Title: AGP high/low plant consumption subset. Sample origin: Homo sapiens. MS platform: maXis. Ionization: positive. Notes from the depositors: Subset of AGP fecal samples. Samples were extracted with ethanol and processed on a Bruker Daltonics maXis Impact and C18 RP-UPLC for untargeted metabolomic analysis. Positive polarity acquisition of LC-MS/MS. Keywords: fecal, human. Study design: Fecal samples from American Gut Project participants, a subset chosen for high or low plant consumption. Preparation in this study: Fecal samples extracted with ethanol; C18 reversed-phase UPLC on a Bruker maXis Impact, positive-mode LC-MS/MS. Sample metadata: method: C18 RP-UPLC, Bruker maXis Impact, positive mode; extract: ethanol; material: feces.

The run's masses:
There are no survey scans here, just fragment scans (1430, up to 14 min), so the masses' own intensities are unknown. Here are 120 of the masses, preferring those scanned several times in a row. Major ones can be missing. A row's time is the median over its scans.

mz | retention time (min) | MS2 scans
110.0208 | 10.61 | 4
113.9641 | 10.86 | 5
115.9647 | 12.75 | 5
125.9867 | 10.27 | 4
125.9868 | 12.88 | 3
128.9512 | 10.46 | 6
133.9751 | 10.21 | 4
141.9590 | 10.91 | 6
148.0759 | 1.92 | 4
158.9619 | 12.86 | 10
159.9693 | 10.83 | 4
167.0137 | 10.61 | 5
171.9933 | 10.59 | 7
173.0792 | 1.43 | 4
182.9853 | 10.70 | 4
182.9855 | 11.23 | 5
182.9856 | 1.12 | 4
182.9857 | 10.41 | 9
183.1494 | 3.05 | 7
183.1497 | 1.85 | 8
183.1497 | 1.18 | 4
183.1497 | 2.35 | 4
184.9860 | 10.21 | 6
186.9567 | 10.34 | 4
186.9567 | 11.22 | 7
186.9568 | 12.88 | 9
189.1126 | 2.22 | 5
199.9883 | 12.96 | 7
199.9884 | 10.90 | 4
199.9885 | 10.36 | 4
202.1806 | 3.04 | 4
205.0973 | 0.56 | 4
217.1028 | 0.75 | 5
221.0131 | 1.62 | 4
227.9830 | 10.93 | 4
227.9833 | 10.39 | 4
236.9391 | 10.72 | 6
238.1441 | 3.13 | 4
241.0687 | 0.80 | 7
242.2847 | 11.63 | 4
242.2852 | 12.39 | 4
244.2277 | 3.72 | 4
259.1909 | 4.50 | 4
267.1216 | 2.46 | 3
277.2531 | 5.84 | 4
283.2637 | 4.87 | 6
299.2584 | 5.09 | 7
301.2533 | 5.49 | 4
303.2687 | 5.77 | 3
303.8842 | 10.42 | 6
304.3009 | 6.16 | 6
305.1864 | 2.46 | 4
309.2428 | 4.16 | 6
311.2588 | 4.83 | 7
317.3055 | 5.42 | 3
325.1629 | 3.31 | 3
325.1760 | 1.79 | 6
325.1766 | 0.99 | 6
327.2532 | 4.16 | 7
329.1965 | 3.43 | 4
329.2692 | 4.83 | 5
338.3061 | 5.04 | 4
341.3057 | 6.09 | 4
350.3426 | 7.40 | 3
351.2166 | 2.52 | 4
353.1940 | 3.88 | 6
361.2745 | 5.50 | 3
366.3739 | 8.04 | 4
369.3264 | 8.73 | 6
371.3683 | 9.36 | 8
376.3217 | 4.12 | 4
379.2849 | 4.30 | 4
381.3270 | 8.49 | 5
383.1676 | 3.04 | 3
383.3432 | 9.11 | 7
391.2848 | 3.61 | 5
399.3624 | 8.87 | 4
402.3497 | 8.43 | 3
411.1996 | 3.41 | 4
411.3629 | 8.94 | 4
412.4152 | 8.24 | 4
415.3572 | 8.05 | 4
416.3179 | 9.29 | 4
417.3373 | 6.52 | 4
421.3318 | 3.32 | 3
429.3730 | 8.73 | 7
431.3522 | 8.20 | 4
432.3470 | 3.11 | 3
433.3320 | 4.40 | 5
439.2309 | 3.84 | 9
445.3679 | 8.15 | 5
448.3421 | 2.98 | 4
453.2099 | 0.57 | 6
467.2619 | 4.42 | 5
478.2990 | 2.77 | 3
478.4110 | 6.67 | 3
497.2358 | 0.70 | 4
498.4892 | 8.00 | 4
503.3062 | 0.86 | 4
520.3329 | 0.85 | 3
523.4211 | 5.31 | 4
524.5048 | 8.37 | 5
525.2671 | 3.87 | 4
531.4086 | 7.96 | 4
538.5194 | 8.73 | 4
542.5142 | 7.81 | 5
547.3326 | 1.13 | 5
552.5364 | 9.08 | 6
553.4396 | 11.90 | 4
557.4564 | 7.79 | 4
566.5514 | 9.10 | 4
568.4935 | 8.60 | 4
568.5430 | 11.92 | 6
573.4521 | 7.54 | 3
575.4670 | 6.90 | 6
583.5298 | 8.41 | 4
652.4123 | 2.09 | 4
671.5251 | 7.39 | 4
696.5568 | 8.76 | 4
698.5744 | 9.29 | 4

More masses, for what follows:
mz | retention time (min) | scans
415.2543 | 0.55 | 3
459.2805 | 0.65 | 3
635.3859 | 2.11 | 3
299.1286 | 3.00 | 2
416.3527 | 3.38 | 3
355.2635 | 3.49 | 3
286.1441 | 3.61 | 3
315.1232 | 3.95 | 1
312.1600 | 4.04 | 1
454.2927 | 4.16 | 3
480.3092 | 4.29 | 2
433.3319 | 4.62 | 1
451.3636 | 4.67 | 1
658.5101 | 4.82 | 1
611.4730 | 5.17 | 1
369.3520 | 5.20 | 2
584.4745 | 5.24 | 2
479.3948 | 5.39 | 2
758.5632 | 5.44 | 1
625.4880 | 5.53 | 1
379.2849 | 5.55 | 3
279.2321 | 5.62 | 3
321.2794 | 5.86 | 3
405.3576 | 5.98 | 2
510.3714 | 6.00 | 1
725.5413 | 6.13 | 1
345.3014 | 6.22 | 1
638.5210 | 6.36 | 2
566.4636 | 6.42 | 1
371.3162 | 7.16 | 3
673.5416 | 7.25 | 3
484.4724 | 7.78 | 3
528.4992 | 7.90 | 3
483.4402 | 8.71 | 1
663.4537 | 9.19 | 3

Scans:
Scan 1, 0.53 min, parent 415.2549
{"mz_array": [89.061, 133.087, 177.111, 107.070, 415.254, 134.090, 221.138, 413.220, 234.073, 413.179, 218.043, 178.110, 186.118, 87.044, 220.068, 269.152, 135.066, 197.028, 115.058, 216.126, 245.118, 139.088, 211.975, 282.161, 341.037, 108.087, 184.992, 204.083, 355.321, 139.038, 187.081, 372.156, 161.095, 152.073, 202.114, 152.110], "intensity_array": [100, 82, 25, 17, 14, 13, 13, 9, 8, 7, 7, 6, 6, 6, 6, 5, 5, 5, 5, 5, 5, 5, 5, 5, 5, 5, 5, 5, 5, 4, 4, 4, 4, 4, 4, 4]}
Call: Likely Nonaethylene glycol, OCCOCCOCCOCCOCCOCCOCCOCCOCCO (C18H38O10, [M+H]+). A better scan would help confirm this. Confidence 0.71.
Peaks: 415.254 C18H39O10+ (precursor); 135.066 C5H11O4+; 133.087 C6H13O3+; 107.070 C4H11O3+; 89.061 C4H9O2+; 87.044 C4H7O2+
Candidates for C18H38O10 [M+H]+, with the chance of each: Nonaethylene glycol, OCCOCCOCCOCCOCCOCCOCCOCCOCCO 0.71; COCOCOCCCOCOCCCOCOCCCOCCOCCO 0.03; OCCOCCOCCOCCOCCOCC(O)CCC(CO)(CO)CO 0.03; other 0.23

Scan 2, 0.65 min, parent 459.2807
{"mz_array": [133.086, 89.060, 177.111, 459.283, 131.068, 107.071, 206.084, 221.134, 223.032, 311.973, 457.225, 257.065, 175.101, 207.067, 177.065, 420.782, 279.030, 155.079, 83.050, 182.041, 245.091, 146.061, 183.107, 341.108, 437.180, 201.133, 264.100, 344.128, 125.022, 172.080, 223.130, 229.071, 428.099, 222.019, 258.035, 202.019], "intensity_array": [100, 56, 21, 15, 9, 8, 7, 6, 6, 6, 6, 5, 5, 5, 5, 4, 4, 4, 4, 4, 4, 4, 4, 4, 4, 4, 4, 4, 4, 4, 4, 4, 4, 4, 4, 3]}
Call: Likely decaethylene glycol, OCCOCCOCCOCCOCCOCCOCCOCCOCCOCCO (C20H42O11, [M+H]+). Confidence 0.82. Likely class: Organooxygen compounds.
Peaks: 459.283 C20H43O11+ (precursor); 221.134 C17H17+; 207.067 C11H11O4+; 133.086 C6H13O3+; 107.071 C4H11O3+; 89.060 C4H9O2+
Candidates for C20H42O11 [M+H]+, with the chance of each: decaethylene glycol, OCCOCCOCCOCCOCCOCCOCCOCCOCCOCCO 0.82; other 0.18

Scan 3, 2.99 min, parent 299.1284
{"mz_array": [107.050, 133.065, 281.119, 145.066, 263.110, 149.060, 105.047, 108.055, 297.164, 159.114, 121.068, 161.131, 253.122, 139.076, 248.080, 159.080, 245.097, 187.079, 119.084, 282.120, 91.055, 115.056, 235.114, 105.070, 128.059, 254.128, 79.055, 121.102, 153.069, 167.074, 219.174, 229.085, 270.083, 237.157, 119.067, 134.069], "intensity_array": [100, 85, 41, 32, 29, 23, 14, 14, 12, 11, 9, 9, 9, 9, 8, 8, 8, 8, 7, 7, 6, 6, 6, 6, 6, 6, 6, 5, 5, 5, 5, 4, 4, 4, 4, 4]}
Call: [M+H]+ of C18H18O4; a weak lead is Enterolactone, O=C1OCC(Cc2cccc(O)c2)C1Cc1cccc(O)c1 or something close to it. A better scan would help confirm this. Confidence 0.64.
Peaks: 281.119 C18H17O3+ (H2O lost); 245.097 C18H13O+ (3 H2O lost); 149.060 C9H9O2+ (C9H10O2 lost); 145.066 C10H9O+ (C8H10O3 lost); 139.076 C8H11O2+ (C10H8O2 lost); 133.065 C9H9O+ (C9H10O3 lost); 121.102 C9H13+ (C9H6O4 lost); 107.050 C7H7O+ (C11H12O3 lost); 105.070 C8H9+ (C10H10O4 lost); 91.055 C7H7+; 79.055 C6H7+
Candidates for C18H18O4 [M+H]+, with the chance of each: Enterolactone, O=C1OCC(Cc2cccc(O)c2)C1Cc1cccc(O)c1 0.23; 3,4-bis[(4-hydroxyphenyl)methyl]oxolan-2-one, O=C1OCC(Cc2ccc(O)cc2)C1Cc1ccc(O)cc1 0.09; O=C1OCC(Cc2ccccc2O)C1Cc1cccc(O)c1 (in silico) 0.03; other 0.65

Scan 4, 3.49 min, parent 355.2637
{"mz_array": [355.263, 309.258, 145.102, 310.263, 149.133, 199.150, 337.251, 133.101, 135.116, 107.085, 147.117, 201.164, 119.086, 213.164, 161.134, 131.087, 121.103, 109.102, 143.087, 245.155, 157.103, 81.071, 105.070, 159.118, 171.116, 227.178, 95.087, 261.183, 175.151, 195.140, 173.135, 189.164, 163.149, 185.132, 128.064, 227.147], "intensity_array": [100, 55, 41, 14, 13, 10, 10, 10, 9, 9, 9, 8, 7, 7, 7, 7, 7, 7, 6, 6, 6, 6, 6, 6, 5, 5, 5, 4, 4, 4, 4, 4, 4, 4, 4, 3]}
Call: Likely 12-Ketolithocholic acid, CC(CCC(=O)O)C1CCC2C3CCC4CC(O)CCC4(C)C3CC(=O)C12C (C24H38O4, [M+H-2H2O]+). Confidence 0.70. Likely class: Steroids and steroid derivatives.
Peaks: 355.263 C24H35O2+ (precursor); 245.155 C16H21O2+ (C8H14 lost); 213.164 C16H21+ (C8H14O2 lost); 201.164 C15H21+ (C9H14O2 lost); 199.150 C15H19+ (C9H16O2 lost); 189.164 C14H21+ (C10H14O2 lost); 185.132 C14H17+ (C10H18O2 lost); 163.149 C12H19+ (C12H16O2 lost); 161.134 C12H17+ (C12H18O2 lost); 159.118 C12H15+ (C12H20O2 lost); 157.103 C12H13+ (C12H22O2 lost); 149.133 C11H17+; 147.117 C11H15+; 145.102 C11H13+; 143.087 C11H11+; 133.101 C10H13+; 131.087 C10H11+; 119.086 C9H11+; 109.102 C8H13+; 107.085 C8H11+; 105.070 C8H9+; 81.071 C6H9+
Candidates for C24H38O4 [M+H-2H2O]+, with the chance of each: 12-Ketolithocholic acid, CC(CCC(=O)O)C1CCC2C3CCC4CC(O)CCC4(C)C3CC(=O)C12C 0.70; other 0.30

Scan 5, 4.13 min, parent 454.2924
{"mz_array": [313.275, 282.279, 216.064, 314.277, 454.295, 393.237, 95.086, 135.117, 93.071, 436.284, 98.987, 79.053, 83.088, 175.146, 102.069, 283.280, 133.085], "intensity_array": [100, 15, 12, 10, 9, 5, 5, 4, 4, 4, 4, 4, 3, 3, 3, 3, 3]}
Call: Level 3: LPE 16:0 | C21H44NO7P | [M+H]+.
Peaks: 454.295 C21H45NO7P+ (precursor); 436.284 C21H43NO6P+ (H2O lost); 313.275 C19H37O3+ (C2H8NO4P lost); 282.279 C18H36NO+ (C3H9O6P lost); 216.064 C5H15NO6P+; 135.117 C10H15+; 95.086 C7H11+; 93.071 C7H9+

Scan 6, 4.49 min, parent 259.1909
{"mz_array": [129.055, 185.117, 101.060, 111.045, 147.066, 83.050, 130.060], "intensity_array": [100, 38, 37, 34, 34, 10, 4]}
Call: [M+H]+ of dibutyladipate (C14H26O4); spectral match. C(CCC)OC(=O)CCCCC(=O)OCCCC. Compound class: Lipids and lipid-like molecules / Fatty Acyls.
Peaks: 185.117 C10H17O3+ (C4H10O lost); 147.066 C6H11O4+ (C8H16 lost); 129.055 C6H9O3+ (C8H18O lost); 111.045 C6H7O2+; 101.060 C5H9O2+ (C9H18O2 lost); 83.050 C5H7O+ (C9H20O3 lost)

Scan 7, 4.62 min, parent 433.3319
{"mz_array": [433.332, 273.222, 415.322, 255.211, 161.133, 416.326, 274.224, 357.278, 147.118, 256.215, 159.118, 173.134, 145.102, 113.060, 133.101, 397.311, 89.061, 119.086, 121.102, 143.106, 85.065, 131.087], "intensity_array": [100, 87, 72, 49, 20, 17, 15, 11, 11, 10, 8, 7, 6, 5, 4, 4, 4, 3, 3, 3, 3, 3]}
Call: [M+H]+ of C27H44O4; a weak lead is Barbourgenin, CC1C2C(CC3C4CCC5CC(O)CCC5(C)C4CCC32C)OC12CCC(CO)CO2 or something close to it. Confidence 0.50.
Peaks: 433.332 C27H45O4+ (precursor); 415.322 C27H43O3+ (H2O lost); 397.311 C27H41O2+ (2 H2O lost); 273.222 C19H29O+ (C8H16O3 lost); 255.211 C19H27+ (C8H18O4 lost); 173.134 C13H17+; 161.133 C12H17+; 159.118 C12H15+; 147.118 C11H15+; 145.102 C11H13+; 113.060 C6H9O2+

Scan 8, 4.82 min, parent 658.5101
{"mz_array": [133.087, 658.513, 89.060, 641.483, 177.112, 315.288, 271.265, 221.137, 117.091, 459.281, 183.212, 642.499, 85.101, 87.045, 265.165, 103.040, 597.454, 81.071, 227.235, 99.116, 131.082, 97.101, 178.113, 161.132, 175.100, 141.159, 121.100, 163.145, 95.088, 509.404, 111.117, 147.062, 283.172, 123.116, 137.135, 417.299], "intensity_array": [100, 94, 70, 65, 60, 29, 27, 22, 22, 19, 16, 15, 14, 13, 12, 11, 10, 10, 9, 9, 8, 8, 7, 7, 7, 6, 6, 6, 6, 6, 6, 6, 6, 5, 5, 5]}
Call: [M+NH4]+ of C33H68O11; a weak lead is C13-Alcohol-10-ethoxylate, CCCCCCCCCCCCCOCCOCCOCCOCCOCCOCCOCCOCCOCCOCCO or something close to it. Confidence 0.52. Likely class: Organooxygen compounds.
Peaks: 658.513 C33H72NO11+ (precursor); 459.281 C20H43O11+ (C13H29N lost); 271.265 C17H35O2+; 265.165 C12H25O6+; 183.212 C13H27+; 177.112 C8H17O4+; 133.087 C6H13O3+; 117.091 C6H13O2+; 111.117 C8H15+; 103.040 C4H7O3+; 97.101 C7H13+; 89.060 C4H9O2+; 87.045 C4H7O2+; 85.101 C6H13+
Candidates for C33H68O11 [M+NH4]+, with the chance of each: C13-Alcohol-10-ethoxylate, CCCCCCCCCCCCCOCCOCCOCCOCCOCCOCCOCCOCCOCCOCCO 0.22; CC(C)CCCCCCCCCCOCCOCCOCCOCCOCCOCCOCCOCCOCCOCCO 0.07; other 0.71

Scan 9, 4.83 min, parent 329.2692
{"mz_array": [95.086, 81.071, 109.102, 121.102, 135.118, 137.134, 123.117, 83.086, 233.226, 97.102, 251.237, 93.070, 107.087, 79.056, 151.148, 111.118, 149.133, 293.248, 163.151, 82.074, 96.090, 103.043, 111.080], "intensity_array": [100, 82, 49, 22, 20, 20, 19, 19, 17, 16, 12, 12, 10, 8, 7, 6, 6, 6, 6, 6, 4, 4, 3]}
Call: [M+H]+ of C19H36O4; a weak lead is Avocadene 1-acetate, C=CCCCCCCCCCCCC(O)CC(O)COC(C)=O or something close to it. Confidence 0.67. Likely class: Fatty Acyls.
Peaks: 151.148 C11H19+ (C8H18O4 lost); 149.133 C11H17+; 137.134 C10H17+ (C9H20O4 lost); 135.118 C10H15+; 123.117 C9H15+; 121.102 C9H13+; 111.118 C8H15+; 109.102 C8H13+; 107.087 C8H11+; 97.102 C7H13+; 95.086 C7H11+; 93.070 C7H9+; 83.086 C6H11+; 81.071 C6H9+

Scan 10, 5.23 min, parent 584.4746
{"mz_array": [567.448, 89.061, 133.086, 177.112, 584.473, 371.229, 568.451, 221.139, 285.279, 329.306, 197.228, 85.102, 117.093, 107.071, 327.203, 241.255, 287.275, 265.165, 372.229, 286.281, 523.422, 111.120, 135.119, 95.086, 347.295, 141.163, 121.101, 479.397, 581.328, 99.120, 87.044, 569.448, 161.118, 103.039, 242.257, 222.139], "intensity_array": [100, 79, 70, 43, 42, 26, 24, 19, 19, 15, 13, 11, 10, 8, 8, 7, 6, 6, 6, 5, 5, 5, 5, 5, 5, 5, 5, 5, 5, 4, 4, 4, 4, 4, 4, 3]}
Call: [M+NH4]+ of C30H62O9; a weak lead is CCCCCCCCCCCCCCOCCOCCOCCOCCOCCOCCOCCOCCO or something close to it. Confidence 0.52. Likely class: Organooxygen compounds.
Peaks: 584.473 C30H66NO9+ (precursor); 567.448 C30H63O9+ (NH3 lost); 523.422 C28H59O8+ (C2H7NO lost); 479.397 C26H55O7+ (C4H11NO2 lost); 371.229 C16H35O9+; 327.203 C14H31O8+; 287.275 C21H35+; 285.279 C18H37O2+; 265.165 C12H25O6+; 221.139 C10H21O5+; 177.112 C8H17O4+; 133.086 C6H13O3+; 121.101 C9H13+; 107.071 C4H11O3+; 95.086 C7H11+; 89.061 C4H9O2+; 87.044 C4H7O2+; 85.102 C6H13+
Candidates for C30H62O9 [M+NH4]+, with the chance of each: CCCCCCCCCCCCCCOCCOCCOCCOCCOCCOCCOCCOCCO 0.42; other 0.58

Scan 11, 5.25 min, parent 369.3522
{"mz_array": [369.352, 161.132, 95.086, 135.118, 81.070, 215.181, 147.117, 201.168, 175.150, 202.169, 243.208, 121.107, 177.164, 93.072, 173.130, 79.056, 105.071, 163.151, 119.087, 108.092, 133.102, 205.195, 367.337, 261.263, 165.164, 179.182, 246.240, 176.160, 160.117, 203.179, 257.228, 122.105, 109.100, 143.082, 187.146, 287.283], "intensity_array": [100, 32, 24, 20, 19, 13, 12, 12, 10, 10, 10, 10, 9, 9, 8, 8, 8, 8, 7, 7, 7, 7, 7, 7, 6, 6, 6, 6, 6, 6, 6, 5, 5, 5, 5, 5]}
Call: [M+H-H2O]+ of C27H46O; a weak lead is Cholesterol, CC(C)CCCC(C)C1CCC2C3CC=C4CC(O)CCC4(C)C3CCC12C or something close to it.

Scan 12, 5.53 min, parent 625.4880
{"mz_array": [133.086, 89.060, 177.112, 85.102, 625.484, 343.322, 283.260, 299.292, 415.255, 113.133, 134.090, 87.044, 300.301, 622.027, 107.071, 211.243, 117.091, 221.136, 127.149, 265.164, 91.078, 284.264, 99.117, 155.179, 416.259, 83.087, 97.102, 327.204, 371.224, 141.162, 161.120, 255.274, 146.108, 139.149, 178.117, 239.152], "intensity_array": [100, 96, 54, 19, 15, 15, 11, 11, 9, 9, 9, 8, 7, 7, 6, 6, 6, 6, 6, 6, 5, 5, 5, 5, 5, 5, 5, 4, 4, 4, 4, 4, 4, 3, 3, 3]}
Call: [M+H]+ of C33H68O10; a weak lead is CCCCCCCCCCCCCCCOCCOCCOCCOCCOCCOCCOCCOCCOCCO or something close to it. Confidence 0.51. Likely class: Organooxygen compounds.
Peaks: 625.484 C33H69O10+ (precursor); 415.255 C18H39O10+; 343.322 C21H43O3+; 211.243 C15H31+; 177.112 C8H17O4+; 133.086 C6H13O3+; 127.149 C9H19+; 117.091 C6H13O2+; 113.133 C8H17+; 107.071 C4H11O3+; 99.117 C7H15+; 97.102 C7H13+; 89.060 C4H9O2+; 87.044 C4H7O2+; 85.102 C6H13+; 83.087 C6H11+
Candidates for C33H68O10 [M+H]+, with the chance of each: CCCCCCCCCCCCCCCOCCOCCOCCOCCOCCOCCOCCOCCOCCO 0.37; other 0.63

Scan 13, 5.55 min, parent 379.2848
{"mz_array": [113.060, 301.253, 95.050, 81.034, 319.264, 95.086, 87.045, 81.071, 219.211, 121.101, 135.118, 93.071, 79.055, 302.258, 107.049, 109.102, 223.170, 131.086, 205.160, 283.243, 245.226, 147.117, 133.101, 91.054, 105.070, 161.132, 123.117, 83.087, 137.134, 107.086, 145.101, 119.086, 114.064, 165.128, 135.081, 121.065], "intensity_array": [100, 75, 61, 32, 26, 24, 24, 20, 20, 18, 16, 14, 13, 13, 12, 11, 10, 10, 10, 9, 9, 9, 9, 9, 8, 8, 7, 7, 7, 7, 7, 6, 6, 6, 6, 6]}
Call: [M+H]+ of C23H38O4; a weak lead is Persenone A, CCCCCC=CCC=CCCCCCC=CC(=O)CC(O)COC(C)=O or something close to it. Confidence 0.52.
Peaks: 319.264 C21H35O2+ (C2H4O2 lost); 301.253 C21H33O+ (C2H6O3 lost); 283.243 C21H31+; 223.170 C14H23O2+ (C9H16O2 lost); 219.211 C16H27+ (C7H12O4 lost); 205.160 C14H21O+ (C9H18O3 lost); 165.128 C11H17O+; 147.117 C11H15+; 145.101 C11H13+; 135.118 C10H15+; 135.081 C9H11O+; 133.101 C10H13+; 131.086 C10H11+; 123.117 C9H15+; 121.101 C9H13+; 121.065 C8H9O+; 119.086 C9H11+; 113.060 C6H9O2+; 109.102 C8H13+; 107.086 C8H11+; 107.049 C7H7O+; 105.070 C8H9+; 95.086 C7H11+; 95.050 C6H7O+; 93.071 C7H9+; 91.054 C7H7+; 87.045 C4H7O2+; 81.071 C6H9+; 81.034 C5H5O+; 79.055 C6H7+

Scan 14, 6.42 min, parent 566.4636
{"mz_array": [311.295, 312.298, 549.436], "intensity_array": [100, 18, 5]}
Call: Likely CCCCCCCCCCCCCCCCCC(=O)OCCOCCOCCOCCOCCOCCO or a close isomer (C30H60O8, [M+NH4]+). Confidence 0.72. Likely class: Fatty Acyls.
Peaks: 311.295 C20H39O2+

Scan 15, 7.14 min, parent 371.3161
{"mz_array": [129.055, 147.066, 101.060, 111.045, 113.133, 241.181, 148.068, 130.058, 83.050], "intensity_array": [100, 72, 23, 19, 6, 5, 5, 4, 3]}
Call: Putatively Di(2-ethylhexyl) adipate (C22H42O4, [M+H]+): CCCCC(CC)COC(=O)CCCCC(=O)OCC(CC)CCCC. Class: Fatty Acyls.
Peaks: 241.181 C14H25O3+ (C8H18O lost); 147.066 C6H11O4+; 129.055 C6H9O3+; 111.045 C6H7O2+; 101.060 C5H9O2+

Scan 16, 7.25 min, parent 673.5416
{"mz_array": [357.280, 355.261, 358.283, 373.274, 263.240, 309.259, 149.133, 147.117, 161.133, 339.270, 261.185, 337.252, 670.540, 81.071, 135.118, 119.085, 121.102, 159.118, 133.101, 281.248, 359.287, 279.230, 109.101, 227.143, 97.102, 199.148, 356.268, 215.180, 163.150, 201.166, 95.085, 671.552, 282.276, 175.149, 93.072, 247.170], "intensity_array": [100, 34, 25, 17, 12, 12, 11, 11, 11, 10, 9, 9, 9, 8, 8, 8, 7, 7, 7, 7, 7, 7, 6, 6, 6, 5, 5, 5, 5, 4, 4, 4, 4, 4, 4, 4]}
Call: Likely CCCCCCCCC=CCCCCCCCC(=O)OC1CCC2(C)C(C1)CC(O)C1C2CC(O)C2(C)C(C(C)CCC(=O)O)CCC12 or a close isomer (C42H72O6, [M+H]+). Confidence 0.75. Likely class: Steroids and steroid derivatives.
Peaks: 357.280 C24H37O2+; 339.270 C24H35O+; 309.259 C23H33+; 281.248 C18H33O2+; 261.185 C17H25O2+; 227.143 C16H19O+; 215.180 C16H23+; 199.148 C15H19+; 175.149 C13H19+; 161.133 C12H17+; 159.118 C12H15+; 149.133 C11H17+; 147.117 C11H15+; 135.118 C10H15+; 133.101 C10H13+; 121.102 C9H13+; 109.101 C8H13+; 97.102 C7H13+; 95.085 C7H11+; 81.071 C6H9+
Candidates for C42H72O6 [M+H]+, with the chance of each: CCCCCCCCC=CCCCCCCCC(=O)OC1CCC2(C)C(C1)CC(O)C1C2CC(O)C2(C)C(C(C)CCC(=O)O)CCC12 0.14; other 0.86

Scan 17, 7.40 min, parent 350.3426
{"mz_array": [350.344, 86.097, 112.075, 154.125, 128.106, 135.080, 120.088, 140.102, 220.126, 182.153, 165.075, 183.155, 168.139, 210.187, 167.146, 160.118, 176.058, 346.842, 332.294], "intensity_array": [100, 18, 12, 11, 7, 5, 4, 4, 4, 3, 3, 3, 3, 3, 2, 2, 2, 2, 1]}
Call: Tentatively the lipid FA 18:1 amide of piperidine (C23H43NO, [M+H]+).

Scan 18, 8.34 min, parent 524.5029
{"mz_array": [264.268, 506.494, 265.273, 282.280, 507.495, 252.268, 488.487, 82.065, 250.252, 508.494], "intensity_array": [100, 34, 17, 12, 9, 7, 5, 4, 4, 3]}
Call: The fragments point to ceramide: Cer 18:1;O2/15:0, C33H65NO3, [M+H]+. Double-bond positions are not determined.
Peaks: 282.280 C18H36NO+

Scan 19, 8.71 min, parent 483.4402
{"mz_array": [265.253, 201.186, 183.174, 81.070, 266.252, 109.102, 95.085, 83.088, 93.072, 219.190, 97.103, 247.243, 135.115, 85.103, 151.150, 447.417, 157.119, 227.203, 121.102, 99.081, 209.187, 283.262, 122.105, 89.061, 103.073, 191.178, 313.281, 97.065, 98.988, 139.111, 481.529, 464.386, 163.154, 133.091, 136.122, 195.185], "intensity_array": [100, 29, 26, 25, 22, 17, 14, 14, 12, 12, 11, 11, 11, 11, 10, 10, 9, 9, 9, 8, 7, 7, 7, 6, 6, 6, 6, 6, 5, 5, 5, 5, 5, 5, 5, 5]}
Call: [M+H]+ of C30H58O4; a weak lead is 12-dodecanoyloxyoctadecanoic acid, CCCCCCCCCCCC(=O)OC(CCCCCC)CCCCCCCCCCC(=O)O or something close to it. Confidence 0.51. Likely class: Fatty Acyls.
Peaks: 265.253 C18H33O+; 247.243 C18H31+; 201.186 C12H25O2+; 151.150 C11H19+; 121.102 C9H13+; 109.102 C8H13+; 99.081 C6H11O+; 97.065 C6H9O+; 95.085 C7H11+; 81.070 C6H9+
Candidates for C30H58O4 [M+H]+, with the chance of each: FAHFA 30:0, CCCCCCCCCCCC(=O)OC(CCCCCCCCC)CCCCCCCC(=O)O 0.10; 12-dodecanoyloxyoctadecanoic acid, CCCCCCCCCCCC(=O)OC(CCCCCC)CCCCCCCCCCC(=O)O 0.10; 10-dodecanoyloxyoctadecanoic acid, CCCCCCCCCCCC(=O)OC(CCCCCCCC)CCCCCCCCC(=O)O 0.04; other 0.76

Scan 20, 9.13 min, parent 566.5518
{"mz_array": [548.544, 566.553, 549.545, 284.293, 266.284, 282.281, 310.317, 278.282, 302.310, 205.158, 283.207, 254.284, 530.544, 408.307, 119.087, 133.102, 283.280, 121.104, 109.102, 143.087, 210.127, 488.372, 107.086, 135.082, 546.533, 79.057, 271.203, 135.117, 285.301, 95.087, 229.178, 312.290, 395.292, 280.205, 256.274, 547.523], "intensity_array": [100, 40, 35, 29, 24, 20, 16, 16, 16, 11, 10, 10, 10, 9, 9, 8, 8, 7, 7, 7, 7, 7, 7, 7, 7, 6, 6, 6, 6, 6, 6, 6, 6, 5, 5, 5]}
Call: Likely the lipid Cer 36:1;O2 (C36H71NO3, [M+H]+).

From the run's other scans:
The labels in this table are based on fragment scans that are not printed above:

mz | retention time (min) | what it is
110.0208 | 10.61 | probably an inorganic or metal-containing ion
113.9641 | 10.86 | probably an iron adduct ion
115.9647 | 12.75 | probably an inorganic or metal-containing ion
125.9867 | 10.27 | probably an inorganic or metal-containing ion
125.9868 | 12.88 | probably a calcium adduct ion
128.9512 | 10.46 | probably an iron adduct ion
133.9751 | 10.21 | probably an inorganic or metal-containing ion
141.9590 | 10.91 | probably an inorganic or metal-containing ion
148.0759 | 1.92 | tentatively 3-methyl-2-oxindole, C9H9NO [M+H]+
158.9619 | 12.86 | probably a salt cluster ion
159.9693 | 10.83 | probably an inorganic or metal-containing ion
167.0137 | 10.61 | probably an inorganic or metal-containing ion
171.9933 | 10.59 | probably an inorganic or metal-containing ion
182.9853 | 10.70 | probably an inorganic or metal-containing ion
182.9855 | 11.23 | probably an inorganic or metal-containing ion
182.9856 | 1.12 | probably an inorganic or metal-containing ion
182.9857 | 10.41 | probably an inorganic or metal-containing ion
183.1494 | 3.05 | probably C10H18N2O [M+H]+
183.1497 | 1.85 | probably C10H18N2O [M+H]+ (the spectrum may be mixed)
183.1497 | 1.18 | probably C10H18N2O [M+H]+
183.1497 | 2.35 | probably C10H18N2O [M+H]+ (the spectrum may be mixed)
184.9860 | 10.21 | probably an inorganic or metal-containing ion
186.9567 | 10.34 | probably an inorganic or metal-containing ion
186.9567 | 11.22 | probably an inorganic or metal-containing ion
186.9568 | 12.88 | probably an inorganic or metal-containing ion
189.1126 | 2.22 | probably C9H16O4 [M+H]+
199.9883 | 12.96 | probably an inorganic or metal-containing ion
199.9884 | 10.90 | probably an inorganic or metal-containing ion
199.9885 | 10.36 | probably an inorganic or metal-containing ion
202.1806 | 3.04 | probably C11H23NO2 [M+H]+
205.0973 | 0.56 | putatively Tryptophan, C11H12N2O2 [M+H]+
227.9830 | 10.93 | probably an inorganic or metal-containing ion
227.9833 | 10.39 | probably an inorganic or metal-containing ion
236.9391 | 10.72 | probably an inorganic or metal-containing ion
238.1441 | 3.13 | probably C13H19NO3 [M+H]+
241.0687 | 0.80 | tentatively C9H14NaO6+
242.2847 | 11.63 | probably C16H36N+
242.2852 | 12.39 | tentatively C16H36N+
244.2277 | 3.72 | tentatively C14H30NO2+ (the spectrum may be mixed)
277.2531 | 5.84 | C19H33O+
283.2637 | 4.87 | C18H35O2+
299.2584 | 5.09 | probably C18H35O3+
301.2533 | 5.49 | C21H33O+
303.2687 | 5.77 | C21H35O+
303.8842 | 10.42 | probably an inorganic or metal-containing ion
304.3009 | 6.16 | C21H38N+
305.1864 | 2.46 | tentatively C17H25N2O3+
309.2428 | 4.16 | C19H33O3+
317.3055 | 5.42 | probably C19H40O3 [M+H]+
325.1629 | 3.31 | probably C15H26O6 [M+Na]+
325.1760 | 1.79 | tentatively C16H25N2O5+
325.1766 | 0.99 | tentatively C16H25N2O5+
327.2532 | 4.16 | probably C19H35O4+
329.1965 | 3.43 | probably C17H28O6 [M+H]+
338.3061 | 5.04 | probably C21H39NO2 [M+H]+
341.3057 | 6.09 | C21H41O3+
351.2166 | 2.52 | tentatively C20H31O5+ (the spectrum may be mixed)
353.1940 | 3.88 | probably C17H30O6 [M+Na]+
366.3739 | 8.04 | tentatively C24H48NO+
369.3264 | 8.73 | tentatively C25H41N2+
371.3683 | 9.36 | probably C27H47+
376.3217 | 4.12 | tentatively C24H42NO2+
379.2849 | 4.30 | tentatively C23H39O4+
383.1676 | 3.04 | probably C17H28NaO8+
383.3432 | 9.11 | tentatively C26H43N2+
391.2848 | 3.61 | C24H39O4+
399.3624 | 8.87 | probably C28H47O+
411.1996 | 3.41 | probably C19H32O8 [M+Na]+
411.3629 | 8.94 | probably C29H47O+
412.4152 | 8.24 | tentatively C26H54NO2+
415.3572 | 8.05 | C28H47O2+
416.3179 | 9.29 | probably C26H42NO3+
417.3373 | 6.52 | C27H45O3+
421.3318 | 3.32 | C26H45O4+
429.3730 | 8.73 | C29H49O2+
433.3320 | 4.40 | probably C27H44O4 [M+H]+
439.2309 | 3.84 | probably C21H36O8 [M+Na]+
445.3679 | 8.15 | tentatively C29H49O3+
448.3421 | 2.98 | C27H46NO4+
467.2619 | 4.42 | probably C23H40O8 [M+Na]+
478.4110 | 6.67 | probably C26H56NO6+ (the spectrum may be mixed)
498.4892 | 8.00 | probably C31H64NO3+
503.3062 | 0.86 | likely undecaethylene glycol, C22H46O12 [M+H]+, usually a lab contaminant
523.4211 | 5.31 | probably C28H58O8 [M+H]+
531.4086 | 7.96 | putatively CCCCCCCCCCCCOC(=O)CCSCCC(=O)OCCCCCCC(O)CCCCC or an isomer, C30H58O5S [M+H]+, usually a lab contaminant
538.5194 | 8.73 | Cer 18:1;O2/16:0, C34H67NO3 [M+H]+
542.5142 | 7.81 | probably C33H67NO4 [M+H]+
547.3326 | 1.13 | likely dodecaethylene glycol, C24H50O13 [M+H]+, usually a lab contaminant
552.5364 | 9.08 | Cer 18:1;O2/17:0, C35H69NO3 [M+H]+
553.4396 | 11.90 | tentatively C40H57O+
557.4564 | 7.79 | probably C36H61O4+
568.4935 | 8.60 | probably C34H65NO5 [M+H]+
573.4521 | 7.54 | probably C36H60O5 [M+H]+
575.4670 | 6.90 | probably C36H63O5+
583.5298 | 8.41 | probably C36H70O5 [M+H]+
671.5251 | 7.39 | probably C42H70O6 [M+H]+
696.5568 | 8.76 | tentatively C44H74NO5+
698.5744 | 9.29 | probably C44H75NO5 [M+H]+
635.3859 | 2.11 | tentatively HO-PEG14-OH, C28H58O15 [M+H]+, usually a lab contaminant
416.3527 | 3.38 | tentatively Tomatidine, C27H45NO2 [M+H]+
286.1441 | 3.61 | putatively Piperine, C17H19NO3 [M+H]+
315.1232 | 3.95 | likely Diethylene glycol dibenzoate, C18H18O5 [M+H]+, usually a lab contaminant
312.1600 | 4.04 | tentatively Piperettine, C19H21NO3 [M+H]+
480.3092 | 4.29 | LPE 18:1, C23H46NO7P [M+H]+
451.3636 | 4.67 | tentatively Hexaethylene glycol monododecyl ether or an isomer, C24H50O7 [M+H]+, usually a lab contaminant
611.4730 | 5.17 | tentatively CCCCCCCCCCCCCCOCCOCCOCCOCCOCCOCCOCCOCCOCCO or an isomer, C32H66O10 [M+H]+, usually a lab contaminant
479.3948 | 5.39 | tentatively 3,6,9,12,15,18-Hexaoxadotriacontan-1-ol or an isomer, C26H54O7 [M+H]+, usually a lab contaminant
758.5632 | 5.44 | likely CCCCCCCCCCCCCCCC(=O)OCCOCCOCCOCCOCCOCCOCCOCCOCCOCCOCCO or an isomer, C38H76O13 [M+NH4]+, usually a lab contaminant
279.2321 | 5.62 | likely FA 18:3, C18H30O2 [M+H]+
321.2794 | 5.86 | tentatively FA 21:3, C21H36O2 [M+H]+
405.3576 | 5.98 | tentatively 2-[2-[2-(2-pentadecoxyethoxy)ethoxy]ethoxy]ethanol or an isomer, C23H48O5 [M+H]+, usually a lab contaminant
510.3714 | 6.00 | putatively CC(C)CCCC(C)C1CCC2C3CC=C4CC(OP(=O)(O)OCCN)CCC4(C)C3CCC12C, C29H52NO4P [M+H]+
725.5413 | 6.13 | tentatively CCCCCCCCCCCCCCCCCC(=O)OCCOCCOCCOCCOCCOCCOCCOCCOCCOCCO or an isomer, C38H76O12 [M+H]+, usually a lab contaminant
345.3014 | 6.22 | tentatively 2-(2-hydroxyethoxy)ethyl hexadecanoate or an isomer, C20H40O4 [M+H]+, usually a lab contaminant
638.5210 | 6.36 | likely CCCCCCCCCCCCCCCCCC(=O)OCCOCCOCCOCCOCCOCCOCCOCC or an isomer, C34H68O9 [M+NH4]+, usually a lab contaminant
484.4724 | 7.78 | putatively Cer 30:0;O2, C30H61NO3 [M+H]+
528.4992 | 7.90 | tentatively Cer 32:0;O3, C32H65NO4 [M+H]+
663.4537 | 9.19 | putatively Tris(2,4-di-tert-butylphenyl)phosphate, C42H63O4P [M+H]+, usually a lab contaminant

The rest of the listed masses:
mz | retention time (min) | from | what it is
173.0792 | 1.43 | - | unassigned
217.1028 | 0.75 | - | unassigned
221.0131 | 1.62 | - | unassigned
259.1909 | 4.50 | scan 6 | putatively dibutyladipate, C14H26O4 [M+H]+, usually a lab contaminant
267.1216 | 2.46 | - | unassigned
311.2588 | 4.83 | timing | probably [M+H-H2O]+ of the molecule that gives 329.2692 (tentatively Avocadene 1-acetate or an isomer)
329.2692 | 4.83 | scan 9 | tentatively Avocadene 1-acetate or an isomer, C19H36O4 [M+H]+
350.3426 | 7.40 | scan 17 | tentatively FA 18:1 amide of piperidine, C23H43NO [M+H]+
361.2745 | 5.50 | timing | probably [M+H-H2O]+ of the molecule that gives 379.2849 (tentatively Persenone A or an isomer)
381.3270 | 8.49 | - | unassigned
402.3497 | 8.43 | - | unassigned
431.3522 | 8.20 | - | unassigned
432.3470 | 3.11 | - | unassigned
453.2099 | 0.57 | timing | probably [M+K]+ of the molecule that gives 415.2543 (likely Nonaethylene glycol), usually a lab contaminant
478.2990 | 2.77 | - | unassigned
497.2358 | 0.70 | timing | probably [M+K]+ of the molecule that gives 459.2805 (likely decaethylene glycol), usually a lab contaminant
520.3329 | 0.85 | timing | probably [M+NH4]+ of the molecule that gives 503.3062 (likely undecaethylene glycol), usually a lab contaminant
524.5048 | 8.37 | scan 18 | Cer 18:1;O2/15:0, C33H65NO3 [M+H]+
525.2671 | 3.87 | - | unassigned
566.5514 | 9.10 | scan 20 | likely Cer 36:1;O2, C36H71NO3 [M+H]+
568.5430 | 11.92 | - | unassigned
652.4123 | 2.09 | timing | probably [M+NH4]+ of the molecule that gives 635.3859 (tentatively HO-PEG14-OH), usually a lab contaminant
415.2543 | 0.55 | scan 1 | likely Nonaethylene glycol, C18H38O10 [M+H]+, usually a lab contaminant
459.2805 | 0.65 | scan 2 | likely decaethylene glycol, C20H42O11 [M+H]+, usually a lab contaminant
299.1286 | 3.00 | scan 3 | tentatively Enterolactone or an isomer, C18H18O4 [M+H]+
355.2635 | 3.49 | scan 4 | likely 12-Ketolithocholic acid, C24H38O4 [M+H-2H2O]+
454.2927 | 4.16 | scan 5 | LPE 16:0, C21H44NO7P [M+H]+
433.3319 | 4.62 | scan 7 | tentatively Barbourgenin or an isomer, C27H44O4 [M+H]+
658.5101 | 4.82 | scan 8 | tentatively C13-Alcohol-10-ethoxylate or an isomer, C33H68O11 [M+NH4]+, usually a lab contaminant
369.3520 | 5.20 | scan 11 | tentatively Cholesterol or an isomer, C27H46O [M+H-H2O]+
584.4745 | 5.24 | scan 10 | tentatively CCCCCCCCCCCCCCOCCOCCOCCOCCOCCOCCOCCOCCO or an isomer, C30H62O9 [M+NH4]+, usually a lab contaminant
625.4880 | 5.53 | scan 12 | tentatively CCCCCCCCCCCCCCCOCCOCCOCCOCCOCCOCCOCCOCCOCCO or an isomer, C33H68O10 [M+H]+, usually a lab contaminant
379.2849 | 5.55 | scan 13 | tentatively Persenone A or an isomer, C23H38O4 [M+H]+
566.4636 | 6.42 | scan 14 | likely CCCCCCCCCCCCCCCCCC(=O)OCCOCCOCCOCCOCCOCCO or an isomer, C30H60O8 [M+NH4]+, usually a lab contaminant
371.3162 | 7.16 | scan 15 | putatively Di(2-ethylhexyl) adipate, C22H42O4 [M+H]+, usually a lab contaminant
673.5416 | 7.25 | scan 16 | likely CCCCCCCCC=CCCCCCCCC(=O)OC1CCC2(C)C(C1)CC(O)C1C2CC(O)C2(C)C(C(C)CCC(=O)O)CCC12 or an isomer, C42H72O6 [M+H]+
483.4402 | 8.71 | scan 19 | tentatively 12-dodecanoyloxyoctadecanoic acid or an isomer, C30H58O4 [M+H]+

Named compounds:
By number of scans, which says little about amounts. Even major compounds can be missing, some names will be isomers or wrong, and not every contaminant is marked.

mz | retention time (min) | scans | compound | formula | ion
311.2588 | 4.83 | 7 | tentatively Avocadene 1-acetate or an isomer | C19H36O4 | probably [M+H-H2O]+
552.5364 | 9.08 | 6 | Cer 18:1;O2/17:0 | C35H69NO3 | [M+H]+
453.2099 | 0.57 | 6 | likely Nonaethylene glycol, usually a lab contaminant | C18H38O10 | probably [M+K]+
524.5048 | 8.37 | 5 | Cer 18:1;O2/15:0 | C33H65NO3 | [M+H]+
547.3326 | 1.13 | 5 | likely dodecaethylene glycol, usually a lab contaminant | C24H50O13 | [M+H]+
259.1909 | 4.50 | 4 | putatively dibutyladipate, usually a lab contaminant | C14H26O4 | [M+H]+
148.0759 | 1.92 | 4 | tentatively 3-methyl-2-oxindole | C9H9NO | [M+H]+
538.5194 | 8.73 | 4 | Cer 18:1;O2/16:0 | C34H67NO3 | [M+H]+
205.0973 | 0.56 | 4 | putatively Tryptophan | C11H12N2O2 | [M+H]+
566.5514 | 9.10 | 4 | likely Cer 36:1;O2 | C36H71NO3 | [M+H]+
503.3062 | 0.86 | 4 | likely undecaethylene glycol, usually a lab contaminant | C22H46O12 | [M+H]+
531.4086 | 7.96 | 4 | putatively CCCCCCCCCCCCOC(=O)CCSCCC(=O)OCCCCCCC(O)CCCCC or an isomer, usually a lab contaminant | C30H58O5S | [M+H]+
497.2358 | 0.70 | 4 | likely decaethylene glycol, usually a lab contaminant | C20H42O11 | probably [M+K]+
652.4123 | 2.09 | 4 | tentatively HO-PEG14-OH, usually a lab contaminant | C28H58O15 | probably [M+NH4]+
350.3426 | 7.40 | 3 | tentatively FA 18:1 amide of piperidine | C23H43NO | [M+H]+
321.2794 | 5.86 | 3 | tentatively FA 21:3 | C21H36O2 | [M+H]+
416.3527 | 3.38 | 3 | tentatively Tomatidine | C27H45NO2 | [M+H]+
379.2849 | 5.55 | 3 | tentatively Persenone A or an isomer | C23H38O4 | [M+H]+
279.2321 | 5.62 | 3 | likely FA 18:3 | C18H30O2 | [M+H]+
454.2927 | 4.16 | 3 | LPE 16:0 | C21H44NO7P | [M+H]+
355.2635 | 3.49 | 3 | likely 12-Ketolithocholic acid | C24H38O4 | [M+H-2H2O]+
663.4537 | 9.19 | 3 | putatively Tris(2,4-di-tert-butylphenyl)phosphate, usually a lab contaminant | C42H63O4P | [M+H]+
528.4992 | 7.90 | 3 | tentatively Cer 32:0;O3 | C32H65NO4 | [M+H]+
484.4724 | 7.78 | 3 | putatively Cer 30:0;O2 | C30H61NO3 | [M+H]+
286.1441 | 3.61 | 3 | putatively Piperine | C17H19NO3 | [M+H]+
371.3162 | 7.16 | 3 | putatively Di(2-ethylhexyl) adipate, usually a lab contaminant | C22H42O4 | [M+H]+
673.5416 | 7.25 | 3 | likely CCCCCCCCC=CCCCCCCCC(=O)OC1CCC2(C)C(C1)CC(O)C1C2CC(O)C2(C)C(C(C)CCC(=O)O)CCC12 or an isomer | C42H72O6 | [M+H]+
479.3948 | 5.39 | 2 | tentatively 3,6,9,12,15,18-Hexaoxadotriacontan-1-ol or an isomer, usually a lab contaminant | C26H54O7 | [M+H]+
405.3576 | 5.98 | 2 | tentatively 2-[2-[2-(2-pentadecoxyethoxy)ethoxy]ethoxy]ethanol or an isomer, usually a lab contaminant | C23H48O5 | [M+H]+
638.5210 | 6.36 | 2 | likely CCCCCCCCCCCCCCCCCC(=O)OCCOCCOCCOCCOCCOCCOCCOCC or an isomer, usually a lab contaminant | C34H68O9 | [M+NH4]+
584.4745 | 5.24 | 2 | tentatively CCCCCCCCCCCCCCOCCOCCOCCOCCOCCOCCOCCOCCO or an isomer, usually a lab contaminant | C30H62O9 | [M+NH4]+
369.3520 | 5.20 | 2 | tentatively Cholesterol or an isomer | C27H46O | [M+H-H2O]+
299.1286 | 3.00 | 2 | tentatively Enterolactone or an isomer | C18H18O4 | [M+H]+
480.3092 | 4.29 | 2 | LPE 18:1 | C23H46NO7P | [M+H]+
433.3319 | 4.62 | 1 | tentatively Barbourgenin or an isomer | C27H44O4 | [M+H]+
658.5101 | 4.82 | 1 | tentatively C13-Alcohol-10-ethoxylate or an isomer, usually a lab contaminant | C33H68O11 | [M+NH4]+
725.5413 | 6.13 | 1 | tentatively CCCCCCCCCCCCCCCCCC(=O)OCCOCCOCCOCCOCCOCCOCCOCCOCCOCCO or an isomer, usually a lab contaminant | C38H76O12 | [M+H]+
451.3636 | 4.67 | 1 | tentatively Hexaethylene glycol monododecyl ether or an isomer, usually a lab contaminant | C24H50O7 | [M+H]+
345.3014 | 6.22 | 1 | tentatively 2-(2-hydroxyethoxy)ethyl hexadecanoate or an isomer, usually a lab contaminant | C20H40O4 | [M+H]+
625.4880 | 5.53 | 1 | tentatively CCCCCCCCCCCCCCCOCCOCCOCCOCCOCCOCCOCCOCCOCCO or an isomer, usually a lab contaminant | C33H68O10 | [M+H]+
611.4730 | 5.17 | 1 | tentatively CCCCCCCCCCCCCCOCCOCCOCCOCCOCCOCCOCCOCCOCCO or an isomer, usually a lab contaminant | C32H66O10 | [M+H]+
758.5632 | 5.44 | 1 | likely CCCCCCCCCCCCCCCC(=O)OCCOCCOCCOCCOCCOCCOCCOCCOCCOCCOCCO or an isomer, usually a lab contaminant | C38H76O13 | [M+NH4]+
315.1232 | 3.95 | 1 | likely Diethylene glycol dibenzoate, usually a lab contaminant | C18H18O5 | [M+H]+
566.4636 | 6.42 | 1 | likely CCCCCCCCCCCCCCCCCC(=O)OCCOCCOCCOCCOCCOCCO or an isomer, usually a lab contaminant | C30H60O8 | [M+NH4]+
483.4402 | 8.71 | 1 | tentatively 12-dodecanoyloxyoctadecanoic acid or an isomer | C30H58O4 | [M+H]+
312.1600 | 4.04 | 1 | tentatively Piperettine | C19H21NO3 | [M+H]+
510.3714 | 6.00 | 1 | putatively CC(C)CCCC(C)C1CCC2C3CC=C4CC(OP(=O)(O)OCCN)CCC4(C)C3CCC12C | C29H52NO4P | [M+H]+